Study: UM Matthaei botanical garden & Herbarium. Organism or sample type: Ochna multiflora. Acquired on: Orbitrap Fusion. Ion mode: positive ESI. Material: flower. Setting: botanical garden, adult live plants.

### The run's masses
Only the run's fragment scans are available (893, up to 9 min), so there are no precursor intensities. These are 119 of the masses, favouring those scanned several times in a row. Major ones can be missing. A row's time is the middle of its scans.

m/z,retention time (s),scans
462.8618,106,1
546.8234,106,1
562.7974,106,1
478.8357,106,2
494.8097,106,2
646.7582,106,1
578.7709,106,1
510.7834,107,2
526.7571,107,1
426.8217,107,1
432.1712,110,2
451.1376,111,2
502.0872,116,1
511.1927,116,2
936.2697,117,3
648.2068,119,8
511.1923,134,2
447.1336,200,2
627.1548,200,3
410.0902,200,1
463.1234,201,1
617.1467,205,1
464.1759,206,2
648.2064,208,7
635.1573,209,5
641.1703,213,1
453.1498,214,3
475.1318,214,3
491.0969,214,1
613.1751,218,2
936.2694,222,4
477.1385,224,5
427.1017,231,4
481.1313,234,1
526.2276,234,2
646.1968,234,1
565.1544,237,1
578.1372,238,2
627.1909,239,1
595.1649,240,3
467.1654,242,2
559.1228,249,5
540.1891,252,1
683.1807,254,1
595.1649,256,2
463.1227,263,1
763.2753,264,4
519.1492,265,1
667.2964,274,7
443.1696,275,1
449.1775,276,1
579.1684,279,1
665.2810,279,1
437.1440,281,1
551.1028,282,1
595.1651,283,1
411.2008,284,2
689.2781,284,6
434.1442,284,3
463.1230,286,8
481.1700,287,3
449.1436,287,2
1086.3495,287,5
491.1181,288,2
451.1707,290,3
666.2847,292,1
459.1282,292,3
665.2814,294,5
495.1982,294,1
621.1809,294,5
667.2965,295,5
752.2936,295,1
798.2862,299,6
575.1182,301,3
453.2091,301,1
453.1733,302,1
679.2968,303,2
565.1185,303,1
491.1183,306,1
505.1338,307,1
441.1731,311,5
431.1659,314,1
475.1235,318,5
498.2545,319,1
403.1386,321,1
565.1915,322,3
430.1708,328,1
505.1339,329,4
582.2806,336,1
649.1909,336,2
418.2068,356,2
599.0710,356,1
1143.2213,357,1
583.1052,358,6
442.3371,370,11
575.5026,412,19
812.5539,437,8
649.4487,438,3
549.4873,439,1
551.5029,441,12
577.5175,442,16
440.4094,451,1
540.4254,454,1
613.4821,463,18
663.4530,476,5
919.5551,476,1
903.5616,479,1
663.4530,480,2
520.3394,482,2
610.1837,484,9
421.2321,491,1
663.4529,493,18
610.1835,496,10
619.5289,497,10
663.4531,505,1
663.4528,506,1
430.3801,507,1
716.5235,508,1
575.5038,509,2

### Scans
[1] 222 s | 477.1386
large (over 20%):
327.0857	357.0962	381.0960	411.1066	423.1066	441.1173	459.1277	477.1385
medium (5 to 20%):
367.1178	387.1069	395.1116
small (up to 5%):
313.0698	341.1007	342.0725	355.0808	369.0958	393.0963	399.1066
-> [M+H]+ of C23H24O11; a weak lead is Orientin 7,3'-dimethyl ether, COc1cc(-c2cc(=O)c3c(O)cc(OC)c(C4OC(CO)C(O)C(O)C4O)c3o2)ccc1O or something close to it.
Peak assignments: 477.1385 = precursor | 459.1277 = C23H23O10+ loss of H2O | 441.1173 = C23H21O9+ loss of 2 H2O | 423.1066 = C23H19O8+ loss of 3 H2O | 411.1066 = C22H19O8+ | 395.1116 = C22H19O7+ | 387.1069 = C20H19O8+ loss of C3H6O3 | 381.0960 = C21H17O7+ | 367.1178 = C21H19O6+ | 357.0962 = C19H17O7+ | 327.0857 = C18H15O6+

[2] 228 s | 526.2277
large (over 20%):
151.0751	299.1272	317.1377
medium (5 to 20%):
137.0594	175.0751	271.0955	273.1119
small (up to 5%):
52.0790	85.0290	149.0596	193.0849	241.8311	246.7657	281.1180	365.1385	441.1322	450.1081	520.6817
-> [M+NH4]+ of C25H32O11; a weak lead is 4,7'-Epoxy-3'-methoxy-4',5,9,9'-lignanetetrol 9'-glucoside, COc1cc(C2Oc3c(O)cc(CCCO)cc3C2COC2OC(CO)C(O)C(O)C2O)ccc1O or something close to it. Likely class: 2-arylbenzofuran flavonoids.
Peak assignments: 317.1377 = C18H21O5+ | 299.1272 = C18H19O4+ | 273.1119 = C16H17O4+ | 271.0955 = C16H15O4+ | 175.0751 = C11H11O2+ | 151.0751 = C9H11O2+ | 137.0594 = C8H9O2+
Possible structures for C25H32O11 [M+NH4]+ (probability): 4,7'-Epoxy-3'-methoxy-4',5,9,9'-lignanetetrol 9'-glucoside, COc1cc(C2Oc3c(O)cc(CCCO)cc3C2COC2OC(CO)C(O)C(O)C2O)ccc1O: 28% | Massonianoside D, COc1cc(C2Oc3c(O)cc(CCCO)cc3C2CO)ccc1OC1OC(CO)C(O)C(O)C1O: 4% | none of these: 68%

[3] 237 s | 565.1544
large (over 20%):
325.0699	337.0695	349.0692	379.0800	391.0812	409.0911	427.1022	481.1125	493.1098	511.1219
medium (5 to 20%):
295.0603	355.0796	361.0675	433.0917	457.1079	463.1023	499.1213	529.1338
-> [M+H]+ of Isoschaftoside (C26H28O14); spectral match. O=c1cc(-c2ccc(O)cc2)oc2c(C3OC(CO)C(O)C(O)C3O)c(O)c(C3OCC(O)C(O)C3O)c(O)c12 Could also be Schaftoside (O=c1cc(-c2ccc(O)cc2)oc2c(C3OCC(O)C(O)C3O)c(O)c(C3OC(CO)C(O)C(O)C3O)c(O)c12).
Peak assignments: 529.1338 = C26H25O12+ loss of 2 H2O | 511.1219 = C26H23O11+ loss of 3 H2O | 499.1213 = C25H23O11+ | 481.1125 = C25H21O10+ | 463.1023 = C25H19O9+ | 433.0917 = C24H17O8+ | 427.1022 = C22H19O9+ | 337.0695 = C19H13O6+ | 325.0699 = C18H13O6+ | 295.0603 = C17H11O5+

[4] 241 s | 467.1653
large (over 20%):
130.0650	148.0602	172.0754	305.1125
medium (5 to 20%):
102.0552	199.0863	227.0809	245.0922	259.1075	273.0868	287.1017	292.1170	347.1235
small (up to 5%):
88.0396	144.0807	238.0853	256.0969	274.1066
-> [M+H]+ of C21H26N2O10; a weak lead is COC(=O)CC(NC(=O)Cc1cn(C2OC(CO)C(O)C(O)C2O)c2ccccc12)C(=O)O or something close to it. Likely class: Nucleoside and nucleotide analogues.
Peak assignments: 347.1235 = C17H19N2O6+ | 305.1125 = C15H17N2O5+ | 292.1170 = C15H18NO5+ | 287.1017 = C15H15N2O4+ | 273.0868 = C14H13N2O4+ | 259.1075 = C14H15N2O3+ | 245.0922 = C13H13N2O3+ | 238.0853 = C15H12NO2+ | 227.0809 = C13H11N2O2+ | 199.0863 = C12H11N2O+ | 172.0754 = C11H10NO+ | 148.0602 = C5H10NO4+ | 144.0807 = C10H10N+ | 130.0650 = C9H8N+ | 102.0552 = C4H8NO2+
Possible structures for C21H26N2O10 [M+H]+ (probability): COC(=O)CC(NC(=O)Cc1cn(C2OC(CO)C(O)C(O)C2O)c2ccccc12)C(=O)O: 14% | COC(=O)C(CC(=O)O)NC(=O)Cc1cn(C2OC(CO)C(O)C(O)C2O)c2ccccc12: 5% | none of these: 81%

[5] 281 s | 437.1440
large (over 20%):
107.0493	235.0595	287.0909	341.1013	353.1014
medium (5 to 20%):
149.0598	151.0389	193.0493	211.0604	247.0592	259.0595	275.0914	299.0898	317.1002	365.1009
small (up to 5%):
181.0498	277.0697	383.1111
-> Likely Nothofagin, O=C(CCc1ccc(O)cc1)c1c(O)cc(O)c(C2OC(CO)C(O)C(O)C2O)c1O or a close isomer (C21H24O10, [M+H]+). Likely class: Linear 1,3-diarylpropanoids.
Peak assignments: 383.1111 = C21H19O7+ loss of 3 H2O | 365.1009 = C21H17O6+ | 353.1014 = C20H17O6+ | 341.1013 = C19H17O6+ | 287.0909 = C16H15O5+ | 277.0697 = C14H13O6+ | 275.0914 = C15H15O5+ | 259.0595 = C14H11O5+ | 247.0592 = C13H11O5+ | 235.0595 = C12H11O5+ | 211.0604 = C10H11O5+ | 193.0493 = C10H9O4+ | 181.0498 = C9H9O4+ | 151.0389 = C8H7O3+ | 149.0598 = C9H9O2+ | 107.0493 = C7H7O+
Possible structures for C21H24O10 [M+H]+ (probability): Nothofagin, O=C(CCc1ccc(O)cc1)c1c(O)cc(O)c(C2OC(CO)C(O)C(O)C2O)c1O: 47% | Phloridzin, O=C(CCc1ccc(O)cc1)c1c(O)cc(O)cc1OC1OC(CO)C(O)C(O)C1O: 3% | none of these: 50%

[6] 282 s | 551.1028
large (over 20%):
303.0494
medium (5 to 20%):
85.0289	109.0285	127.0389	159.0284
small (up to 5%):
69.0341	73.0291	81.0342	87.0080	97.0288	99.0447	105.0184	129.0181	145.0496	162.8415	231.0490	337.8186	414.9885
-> C24H22O15, seen as [M+H]+. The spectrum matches Quercetin 3-O-malonylglucoside, c1c(O)cc2oc(-c3ccc(O)c(O)c3)c(OC3OC(COC(=O)CC(=O)O)C(O)C(O)C3O)c(=O)c2c1O (MSI level 2). Stereochemistry is not determined. Class: Phenylpropanoids and polyketides > Flavonoids.
Peak assignments: 303.0494 = C15H11O7+ | 159.0284 = C6H7O5+ | 145.0496 = C6H9O4+ | 129.0181 = C5H5O4+ | 127.0389 = C6H7O3+ | 109.0285 = C6H5O2+ | 105.0184 = C3H5O4+ | 99.0447 = C5H7O2+ | 97.0288 = C5H5O2+ | 87.0080 = C3H3O3+ | 85.0289 = C4H5O2+ | 81.0342 = C5H5O+ | 73.0291 = C3H5O2+ | 69.0341 = C4H5O+

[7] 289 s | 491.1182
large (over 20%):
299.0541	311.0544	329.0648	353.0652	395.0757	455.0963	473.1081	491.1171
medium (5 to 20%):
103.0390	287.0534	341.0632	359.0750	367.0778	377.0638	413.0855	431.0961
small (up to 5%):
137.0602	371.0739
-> [M+H]+ of C23H22O12; a weak lead is CC(=O)OCC1OC(c2c(O)cc(O)c3c(=O)cc(-c4ccc(O)c(O)c4)oc23)C(O)C(O)C1O or something close to it. Likely class: Flavonoids.
Peak assignments: 491.1171 = precursor | 473.1081 = C23H21O11+ loss of H2O | 455.0963 = C23H19O10+ loss of 2 H2O | 431.0961 = C21H19O10+ loss of C2H4O2 | 413.0855 = C21H17O9+ loss of C2H6O3 | 395.0757 = C21H15O8+ | 359.0750 = C18H15O8+ | 353.0652 = C19H13O7+ | 329.0648 = C17H13O7+ | 311.0544 = C17H11O6+ | 299.0541 = C16H11O6+ | 137.0602 = C8H9O2+ | 103.0390 = C4H7O3+

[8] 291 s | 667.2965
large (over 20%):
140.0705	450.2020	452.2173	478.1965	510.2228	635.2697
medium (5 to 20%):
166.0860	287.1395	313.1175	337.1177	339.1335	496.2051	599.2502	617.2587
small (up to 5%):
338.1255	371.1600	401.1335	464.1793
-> [M+H]+ of C34H42N4O10; a weak lead is COC(=O)C1C(=O)C2=C(C)C(CC3NC(=O)C(C)=C3CCO)=NC2C1c1[nH]c(CC2NC(=O)C(C(O)CO)=C2C)c(C)c1CCC(=O)O or something close to it. Likely class: Tetrapyrroles and derivatives.
Peak assignments: 635.2697 = C33H39N4O9+ loss of CH4O | 617.2587 = C33H37N4O8+ | 599.2502 = C33H35N4O7+ | 510.2228 = C27H32N3O7+ | 478.1965 = C26H28N3O6+ | 452.2173 = C25H30N3O5+ | 450.2020 = C25H28N3O5+ | 401.1335 = C20H21N2O7+ | 339.1335 = C19H19N2O4+ | 337.1177 = C19H17N2O4+ | 313.1175 = C17H17N2O4+ | 287.1395 = C16H19N2O3+ | 166.0860 = C9H12NO2+ | 140.0705 = C7H10NO2+
Possible structures for C34H42N4O10 [M+H]+ (probability): COC(=O)C1C(=O)C2=C(C)C(CC3NC(=O)C(C)=C3CCO)=NC2C1c1[nH]c(CC2NC(=O)C(C(O)CO)=C2C)c(C)c1CCC(=O)O: 27% | none of these: 73%

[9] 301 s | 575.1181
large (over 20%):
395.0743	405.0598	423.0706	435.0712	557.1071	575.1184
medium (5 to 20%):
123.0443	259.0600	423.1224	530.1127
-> Tentatively O=C1Oc2cc(O)c3c(c2C12c1c(O)cc(O)cc1OC2c1ccc(O)c(O)c1)OC(c1ccc(O)c(O)c1)C(O)C3 (C30H22O12, [M+H]+).
Peak assignments: 575.1184 = precursor | 557.1071 = C30H21O11+ loss of H2O | 435.0712 = C23H15O9+ | 423.1224 = C27H19O5+ | 423.0706 = C22H15O9+ | 405.0598 = C22H13O8+ | 259.0600 = C14H11O5+ | 123.0443 = C7H7O2+
Possible structures for C30H22O12 [M+H]+ (probability): O=C1Oc2cc(O)c3c(c2C12c1c(O)cc(O)cc1OC2c1ccc(O)c(O)c1)OC(c1ccc(O)c(O)c1)C(O)C3: 52% | O=C1Oc2c3c(cc(O)c2C12c1c(O)cc(O)cc1OC2c1ccc(O)c(O)c1)OC(c1ccc(O)c(O)c1)C(O)C3: 3% | none of these: 45%

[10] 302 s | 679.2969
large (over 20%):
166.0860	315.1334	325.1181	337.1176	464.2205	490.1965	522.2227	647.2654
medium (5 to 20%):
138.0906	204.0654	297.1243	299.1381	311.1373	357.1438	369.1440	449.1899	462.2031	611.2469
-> Tentatively Hv-NCC-1, COC(=O)C1C(=O)c2c([nH]c(Cc3[nH]c(C=O)c(C)c3CCO)c2C)C1c1[nH]c(CC2NC(=O)C(C(O)CO)=C2C)c(C)c1CCC(=O)O (C35H42N4O10, [M+H]+). Likely class: Tetrapyrroles and derivatives.
Peak assignments: 522.2227 = C28H32N3O7+ | 490.1965 = C27H28N3O6+ | 462.2031 = C26H28N3O5+ | 369.1440 = C20H21N2O5+ | 357.1438 = C19H21N2O5+ | 337.1176 = C19H17N2O4+ | 325.1181 = C18H17N2O4+ | 315.1334 = C17H19N2O4+ | 299.1381 = C17H19N2O3+ | 297.1243 = C17H17N2O3+ | 204.0654 = C11H10NO3+ | 166.0860 = C9H12NO2+ | 138.0906 = C8H12NO+
Possible structures for C35H42N4O10 [M+H]+ (probability): Hv-NCC-1, COC(=O)C1C(=O)c2c([nH]c(Cc3[nH]c(C=O)c(C)c3CCO)c2C)C1c1[nH]c(CC2NC(=O)C(C(O)CO)=C2C)c(C)c1CCC(=O)O: 65% | none of these: 35%

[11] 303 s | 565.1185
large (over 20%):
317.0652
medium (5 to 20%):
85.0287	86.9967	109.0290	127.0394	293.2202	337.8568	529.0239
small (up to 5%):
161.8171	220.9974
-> Likely Isorhamnetin 3-(6''-malonylglucoside), COc1cc(-c2oc3cc(O)cc(O)c3c(=O)c2OC2OC(COC(=O)CC(=O)O)C(O)C(O)C2O)ccc1O or a close isomer (C25H24O15, [M+H]+).
Peak assignments: 317.0652 = C16H13O7+ | 127.0394 = C6H7O3+ | 109.0290 = C6H5O2+ | 85.0287 = C4H5O2+
Possible structures for C25H24O15 [M+H]+ (probability): Isorhamnetin 3-(6''-malonylglucoside), COc1cc(-c2oc3cc(O)cc(O)c3c(=O)c2OC2OC(COC(=O)CC(=O)O)C(O)C(O)C2O)ccc1O: 34% | none of these: 66%

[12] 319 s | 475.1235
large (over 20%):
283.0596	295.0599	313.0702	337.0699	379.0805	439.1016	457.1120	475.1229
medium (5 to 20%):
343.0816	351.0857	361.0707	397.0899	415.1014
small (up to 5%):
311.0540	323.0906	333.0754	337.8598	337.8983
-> [M+H]+ of C23H22O11; a weak lead is CC(=O)OCC1OC(c2c(O)cc(O)c3c(=O)cc(-c4ccc(O)cc4)oc23)C(O)C(O)C1O or something close to it.
Peak assignments: 475.1229 = precursor | 457.1120 = C23H21O10+ loss of H2O | 439.1016 = C23H19O9+ loss of 2 H2O | 415.1014 = C21H19O9+ loss of C2H4O2 | 379.0805 = C21H15O7+ | 361.0707 = C21H13O6+ | 351.0857 = C20H15O6+ | 343.0816 = C18H15O7+ | 337.0699 = C19H13O6+ | 333.0754 = C20H13O5+ | 323.0906 = C19H15O5+ | 313.0702 = C17H13O6+ | 311.0540 = C17H11O6+ | 295.0599 = C17H11O5+ | 283.0596 = C16H11O5+
Possible structures for C23H22O11 [M+H]+ (probability): CC(=O)OCC1OC(c2c(O)cc(O)c3c(=O)cc(-c4ccc(O)cc4)oc23)C(O)C(O)C1O: 14% | none of these: 86%

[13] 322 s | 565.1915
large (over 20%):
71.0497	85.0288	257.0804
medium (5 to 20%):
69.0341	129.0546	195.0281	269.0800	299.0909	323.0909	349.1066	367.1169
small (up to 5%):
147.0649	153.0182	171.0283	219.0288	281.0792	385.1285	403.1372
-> [M+H]+ of C27H32O13; a weak lead is CC1OC(OCC2OC(Oc3cc(O)c4c(c3)OC(c3ccccc3)CC4=O)C(O)C(O)C2O)C(O)C(O)C1O or something close to it. Likely class: Flavonoids.
Peak assignments: 367.1169 = C21H19O6+ | 323.0909 = C19H15O5+ | 299.0909 = C17H15O5+ | 269.0800 = C16H13O4+ | 257.0804 = C15H13O4+ | 195.0281 = C9H7O5+ | 129.0546 = C6H9O3+ | 85.0288 = C4H5O2+ | 71.0497 = C4H7O+ | 69.0341 = C4H5O+
Possible structures for C27H32O13 [M+H]+ (probability): CC1OC(OCC2OC(Oc3cc(O)c4c(c3)OC(c3ccccc3)CC4=O)C(O)C(O)C2O)C(O)C(O)C1O: 33% | Pinocembrin 7-rhamnosylglucoside, CC1OC(OC2C(Oc3cc(O)c4c(c3)OC(c3ccccc3)CC4=O)OC(CO)C(O)C2O)C(O)C(O)C1O: 11% | none of these: 56%

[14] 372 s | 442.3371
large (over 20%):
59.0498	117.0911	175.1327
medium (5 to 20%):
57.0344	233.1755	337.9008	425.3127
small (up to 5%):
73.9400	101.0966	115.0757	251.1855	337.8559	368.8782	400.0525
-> [M+NH4]+ of C21H44O8, probably PPG (7), CC(O)COC(C)COC(C)COC(C)COC(C)COC(C)COC(C)CO. Likely class: Organooxygen compounds.
Peak assignments: 425.3127 = C21H45O8+ loss of NH3 | 233.1755 = C12H25O4+ | 175.1327 = C9H19O3+ | 117.0911 = C6H13O2+ | 115.0757 = C6H11O2+ | 59.0498 = C3H7O+ | 57.0344 = C3H5O+
Possible structures for C21H44O8 [M+NH4]+ (probability): PPG (7), CC(O)COC(C)COC(C)COC(C)COC(C)COC(C)COC(C)CO: 86% | CC(O)COCC(C)OCC(C)OCC(C)OCC(C)OCC(C)OCC(C)O: 3% | none of these: 11%

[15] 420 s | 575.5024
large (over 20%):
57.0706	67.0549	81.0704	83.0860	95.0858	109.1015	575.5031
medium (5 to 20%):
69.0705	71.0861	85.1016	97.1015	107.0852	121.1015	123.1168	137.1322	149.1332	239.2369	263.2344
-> C37H67O4+; most likely C37H68O5 as [M+H-H2O]+. No structure assigned. Likely class: Glycerolipids.
Peak assignments: 575.5031 = precursor | 239.2369 = C16H31O+ | 149.1332 = C11H17+ | 137.1322 = C10H17+ | 123.1168 = C9H15+ | 121.1015 = C9H13+ | 109.1015 = C8H13+ | 107.0852 = C8H11+ | 97.1015 = C7H13+ | 95.0858 = C7H11+ | 85.1016 = C6H13+ | 83.0860 = C6H11+ | 81.0704 = C6H9+ | 71.0861 = C5H11+ | 69.0705 = C5H9+ | 67.0549 = C5H7+ | 57.0706 = C4H9+

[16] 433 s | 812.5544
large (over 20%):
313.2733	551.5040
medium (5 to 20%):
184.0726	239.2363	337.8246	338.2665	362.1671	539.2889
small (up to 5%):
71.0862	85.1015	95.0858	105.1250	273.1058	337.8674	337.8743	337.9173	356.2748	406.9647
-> Lipid: SQDG 16:0_16:0 (C41H78O12S, [M+NH4]+). The spectrum gives chain length, not branching or attachment site.
Peak assignments: 551.5040 = C35H67O4+ | 539.2889 = C25H47O10S+ | 362.1671 = C12H28NO11+ | 313.2733 = C19H37O3+ | 239.2363 = C16H31O+ | 95.0858 = C7H11+ | 85.1015 = C6H13+ | 71.0862 = C5H11+

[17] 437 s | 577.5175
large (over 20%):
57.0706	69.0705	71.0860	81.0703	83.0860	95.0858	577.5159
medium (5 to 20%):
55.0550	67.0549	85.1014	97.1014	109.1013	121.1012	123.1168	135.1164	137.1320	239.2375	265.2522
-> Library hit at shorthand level: DG 34:1 | C37H70O5 | [M+H-H2O]+. Sum composition; the individual chains are not resolved.
Peak assignments: 577.5159 = precursor | 265.2522 = C18H33O+ | 239.2375 = C16H31O+ | 137.1320 = C10H17+ | 135.1164 = C10H15+ | 123.1168 = C9H15+ | 121.1012 = C9H13+ | 109.1013 = C8H13+ | 97.1014 = C7H13+ | 95.0858 = C7H11+ | 85.1014 = C6H13+ | 83.0860 = C6H11+ | 81.0703 = C6H9+ | 71.0860 = C5H11+ | 69.0705 = C5H9+ | 67.0549 = C5H7+ | 57.0706 = C4H9+ | 55.0550 = C4H7+

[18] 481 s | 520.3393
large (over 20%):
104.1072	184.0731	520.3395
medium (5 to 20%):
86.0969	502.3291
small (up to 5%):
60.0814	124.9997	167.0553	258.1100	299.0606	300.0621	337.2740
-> lysophosphatidylcholine; LPC 18:2; C26H50NO7P; [M+H]+. Double-bond position and branching are not determined.
Peak assignments: 520.3395 = precursor | 502.3291 = C26H49NO6P+ loss of H2O | 184.0731 = C5H15NO4P+ | 104.1072 = C5H14NO+ | 86.0969 = C5H12N+

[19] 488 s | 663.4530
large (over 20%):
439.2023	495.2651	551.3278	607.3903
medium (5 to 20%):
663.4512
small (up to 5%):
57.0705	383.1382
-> Level 2: Tris(2,4-di-tert-butylphenyl)phosphate | C42H63O4P | [M+H]+ | CC(C)(C)c1ccc(OP(=O)(Oc2ccc(C(C)(C)C)cc2C(C)(C)C)Oc2ccc(C(C)(C)C)cc2C(C)(C)C)c(C(C)(C)C)c1 No standard was run, so an isomer is possible. Class: Organic acids and derivatives > Organic phosphoric acids and derivatives.
Peak assignments: 663.4512 = precursor | 607.3903 = C38H56O4P+ loss of C4H8 | 551.3278 = C34H48O4P+ | 495.2651 = C30H40O4P+ | 439.2023 = C26H32O4P+

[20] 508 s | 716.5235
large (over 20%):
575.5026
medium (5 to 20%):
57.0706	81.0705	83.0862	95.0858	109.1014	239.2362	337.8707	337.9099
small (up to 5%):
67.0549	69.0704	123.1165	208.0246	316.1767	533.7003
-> phosphatidylethanolamine; PE 34:2; C39H74NO8P; [M+H]+.
Peak assignments: 575.5026 = C37H67O4+ | 239.2362 = C16H31O+ | 208.0246 = C9H6NO5+ | 123.1165 = C9H15+ | 109.1014 = C8H13+ | 95.0858 = C7H11+ | 83.0862 = C6H11+ | 81.0705 = C6H9+ | 69.0704 = C5H9+ | 67.0549 = C5H7+ | 57.0706 = C4H9+

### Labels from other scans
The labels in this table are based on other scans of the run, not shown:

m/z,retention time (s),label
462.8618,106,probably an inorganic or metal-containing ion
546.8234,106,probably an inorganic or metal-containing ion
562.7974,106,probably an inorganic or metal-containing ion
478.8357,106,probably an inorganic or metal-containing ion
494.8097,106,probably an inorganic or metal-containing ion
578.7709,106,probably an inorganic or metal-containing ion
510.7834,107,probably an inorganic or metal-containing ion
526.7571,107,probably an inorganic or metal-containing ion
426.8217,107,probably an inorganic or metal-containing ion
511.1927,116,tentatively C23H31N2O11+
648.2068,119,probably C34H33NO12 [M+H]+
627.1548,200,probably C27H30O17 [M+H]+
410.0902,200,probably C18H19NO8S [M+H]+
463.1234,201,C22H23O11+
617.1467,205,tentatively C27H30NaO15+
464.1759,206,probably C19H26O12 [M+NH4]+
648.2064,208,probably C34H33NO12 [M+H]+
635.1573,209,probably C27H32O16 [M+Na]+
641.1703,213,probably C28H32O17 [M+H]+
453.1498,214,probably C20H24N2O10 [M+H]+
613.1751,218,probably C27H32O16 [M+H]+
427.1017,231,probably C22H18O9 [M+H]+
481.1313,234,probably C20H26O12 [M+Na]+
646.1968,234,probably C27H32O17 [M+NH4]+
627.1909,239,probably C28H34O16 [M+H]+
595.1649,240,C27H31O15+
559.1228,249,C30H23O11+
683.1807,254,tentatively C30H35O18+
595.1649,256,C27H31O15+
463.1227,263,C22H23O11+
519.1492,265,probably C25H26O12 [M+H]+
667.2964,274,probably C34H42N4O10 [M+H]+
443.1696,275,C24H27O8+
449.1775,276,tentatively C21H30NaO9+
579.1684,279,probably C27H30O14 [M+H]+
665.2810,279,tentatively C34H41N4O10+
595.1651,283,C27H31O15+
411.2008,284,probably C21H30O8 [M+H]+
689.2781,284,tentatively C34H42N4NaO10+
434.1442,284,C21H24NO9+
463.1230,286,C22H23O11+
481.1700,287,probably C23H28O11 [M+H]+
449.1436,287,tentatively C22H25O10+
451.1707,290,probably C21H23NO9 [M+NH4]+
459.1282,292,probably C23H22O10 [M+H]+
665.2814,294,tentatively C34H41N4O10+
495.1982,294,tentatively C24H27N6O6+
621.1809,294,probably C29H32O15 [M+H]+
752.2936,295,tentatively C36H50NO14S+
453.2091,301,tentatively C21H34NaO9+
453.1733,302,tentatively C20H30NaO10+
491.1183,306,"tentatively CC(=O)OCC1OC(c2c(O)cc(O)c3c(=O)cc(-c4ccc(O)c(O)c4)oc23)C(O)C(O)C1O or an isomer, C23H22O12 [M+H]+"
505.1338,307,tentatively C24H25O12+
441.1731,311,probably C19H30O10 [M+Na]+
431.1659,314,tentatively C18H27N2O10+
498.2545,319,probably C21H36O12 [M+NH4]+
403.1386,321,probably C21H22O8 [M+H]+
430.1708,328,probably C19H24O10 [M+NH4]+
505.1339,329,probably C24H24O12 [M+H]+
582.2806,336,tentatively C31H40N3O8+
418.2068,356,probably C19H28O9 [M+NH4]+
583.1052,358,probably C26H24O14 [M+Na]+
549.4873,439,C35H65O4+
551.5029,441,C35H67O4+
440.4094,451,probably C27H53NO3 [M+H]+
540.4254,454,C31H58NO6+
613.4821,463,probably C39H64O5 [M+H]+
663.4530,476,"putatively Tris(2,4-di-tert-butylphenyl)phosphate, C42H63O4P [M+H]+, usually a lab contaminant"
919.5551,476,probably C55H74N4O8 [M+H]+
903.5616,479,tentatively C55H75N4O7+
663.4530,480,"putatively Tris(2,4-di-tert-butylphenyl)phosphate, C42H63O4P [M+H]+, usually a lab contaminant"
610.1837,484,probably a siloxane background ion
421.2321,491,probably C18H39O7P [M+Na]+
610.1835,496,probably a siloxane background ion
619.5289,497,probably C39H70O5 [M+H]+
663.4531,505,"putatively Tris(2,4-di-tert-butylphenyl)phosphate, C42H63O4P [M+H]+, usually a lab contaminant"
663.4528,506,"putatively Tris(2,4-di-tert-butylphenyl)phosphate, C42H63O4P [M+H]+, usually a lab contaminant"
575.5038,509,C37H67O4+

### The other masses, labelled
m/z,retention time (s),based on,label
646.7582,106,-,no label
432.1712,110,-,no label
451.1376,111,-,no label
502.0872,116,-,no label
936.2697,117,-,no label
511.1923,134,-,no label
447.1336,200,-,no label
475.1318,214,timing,probably [M+Na]+ of the molecule that gives 453.1498 (C20H24N2O10)
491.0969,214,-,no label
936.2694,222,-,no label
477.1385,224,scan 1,"tentatively Orientin 7,3'-dimethyl ether or an isomer, C23H24O11 [M+H]+"
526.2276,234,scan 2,"tentatively 4,7'-Epoxy-3'-methoxy-4',5,9,9'-lignanetetrol 9'-glucoside or an isomer, C25H32O11 [M+NH4]+"
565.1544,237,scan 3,"putatively Isoschaftoside or an isomer, C26H28O14 [M+H]+"
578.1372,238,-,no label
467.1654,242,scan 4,"tentatively COC(=O)CC(NC(=O)Cc1cn(C2OC(CO)C(O)C(O)C2O)c2ccccc12)C(=O)O or an isomer, C21H26N2O10 [M+H]+"
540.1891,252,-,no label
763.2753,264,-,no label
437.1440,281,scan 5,"likely Nothofagin or an isomer, C21H24O10 [M+H]+"
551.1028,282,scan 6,"putatively Quercetin 3-O-malonylglucoside or an isomer, C24H22O15 [M+H]+"
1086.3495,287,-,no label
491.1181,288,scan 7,"tentatively CC(=O)OCC1OC(c2c(O)cc(O)c3c(=O)cc(-c4ccc(O)c(O)c4)oc23)C(O)C(O)C1O or an isomer, C23H22O12 [M+H]+"
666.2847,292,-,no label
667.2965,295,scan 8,"tentatively COC(=O)C1C(=O)C2=C(C)C(CC3NC(=O)C(C)=C3CCO)=NC2C1c1[nH]c(CC2NC(=O)C(C(O)CO)=C2C)c(C)c1CCC(=O)O or an isomer, C34H42N4O10 [M+H]+"
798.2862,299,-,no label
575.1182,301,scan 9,"tentatively O=C1Oc2cc(O)c3c(c2C12c1c(O)cc(O)cc1OC2c1ccc(O)c(O)c1)OC(c1ccc(O)c(O)c1)C(O)C3, C30H22O12 [M+H]+"
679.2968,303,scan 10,"tentatively Hv-NCC-1, C35H42N4O10 [M+H]+"
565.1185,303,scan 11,"likely Isorhamnetin 3-(6''-malonylglucoside) or an isomer, C25H24O15 [M+H]+"
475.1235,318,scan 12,"tentatively CC(=O)OCC1OC(c2c(O)cc(O)c3c(=O)cc(-c4ccc(O)cc4)oc23)C(O)C(O)C1O or an isomer, C23H22O11 [M+H]+"
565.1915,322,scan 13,"tentatively CC1OC(OCC2OC(Oc3cc(O)c4c(c3)OC(c3ccccc3)CC4=O)C(O)C(O)C2O)C(O)C(O)C1O or an isomer, C27H32O13 [M+H]+"
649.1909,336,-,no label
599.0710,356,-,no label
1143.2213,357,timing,probably [2M+Na]+ of the molecule that gives 583.1052 (C26H24O14)
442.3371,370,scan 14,"likely PPG (7), C21H44O8 [M+NH4]+, usually a lab contaminant"
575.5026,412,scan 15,probably C37H68O5 [M+H-H2O]+
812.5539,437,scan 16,"SQDG 16:0_16:0, C41H78O12S [M+NH4]+"
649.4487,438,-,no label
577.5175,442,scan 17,"putatively DG 34:1, C37H70O5 [M+H-H2O]+"
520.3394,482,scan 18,"LPC 18:2, C26H50NO7P [M+H]+"
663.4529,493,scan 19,"putatively Tris(2,4-di-tert-butylphenyl)phosphate, C42H63O4P [M+H]+, usually a lab contaminant"
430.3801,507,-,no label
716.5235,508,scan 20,"PE 34:2, C39H74NO8P [M+H]+"

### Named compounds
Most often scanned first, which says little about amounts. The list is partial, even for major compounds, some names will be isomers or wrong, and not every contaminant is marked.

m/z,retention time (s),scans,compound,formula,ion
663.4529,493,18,"putatively Tris(2,4-di-tert-butylphenyl)phosphate, usually a lab contaminant",C42H63O4P,[M+H]+
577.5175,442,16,putatively DG 34:1,C37H70O5,[M+H-H2O]+
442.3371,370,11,"likely PPG (7), usually a lab contaminant",C21H44O8,[M+NH4]+
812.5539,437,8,SQDG 16:0_16:0,C41H78O12S,[M+NH4]+
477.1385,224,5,"tentatively Orientin 7,3'-dimethyl ether or an isomer",C23H24O11,[M+H]+
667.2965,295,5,tentatively COC(=O)C1C(=O)C2=C(C)C(CC3NC(=O)C(C)=C3CCO)=NC2C1c1[nH]c(CC2NC(=O)C(C(O)CO)=C2C)c(C)c1CCC(=O)O or an isomer,C34H42N4O10,[M+H]+
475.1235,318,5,tentatively CC(=O)OCC1OC(c2c(O)cc(O)c3c(=O)cc(-c4ccc(O)cc4)oc23)C(O)C(O)C1O or an isomer,C23H22O11,[M+H]+
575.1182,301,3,tentatively O=C1Oc2cc(O)c3c(c2C12c1c(O)cc(O)cc1OC2c1ccc(O)c(O)c1)OC(c1ccc(O)c(O)c1)C(O)C3,C30H22O12,[M+H]+
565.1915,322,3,tentatively CC1OC(OCC2OC(Oc3cc(O)c4c(c3)OC(c3ccccc3)CC4=O)C(O)C(O)C2O)C(O)C(O)C1O or an isomer,C27H32O13,[M+H]+
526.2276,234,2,"tentatively 4,7'-Epoxy-3'-methoxy-4',5,9,9'-lignanetetrol 9'-glucoside or an isomer",C25H32O11,[M+NH4]+
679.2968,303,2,tentatively Hv-NCC-1,C35H42N4O10,[M+H]+
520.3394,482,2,LPC 18:2,C26H50NO7P,[M+H]+
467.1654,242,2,tentatively COC(=O)CC(NC(=O)Cc1cn(C2OC(CO)C(O)C(O)C2O)c2ccccc12)C(=O)O or an isomer,C21H26N2O10,[M+H]+
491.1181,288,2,tentatively CC(=O)OCC1OC(c2c(O)cc(O)c3c(=O)cc(-c4ccc(O)c(O)c4)oc23)C(O)C(O)C1O or an isomer,C23H22O12,[M+H]+
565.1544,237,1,putatively Isoschaftoside or an isomer,C26H28O14,[M+H]+
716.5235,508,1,PE 34:2,C39H74NO8P,[M+H]+
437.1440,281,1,likely Nothofagin or an isomer,C21H24O10,[M+H]+
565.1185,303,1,likely Isorhamnetin 3-(6''-malonylglucoside) or an isomer,C25H24O15,[M+H]+
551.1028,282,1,putatively Quercetin 3-O-malonylglucoside or an isomer,C24H22O15,[M+H]+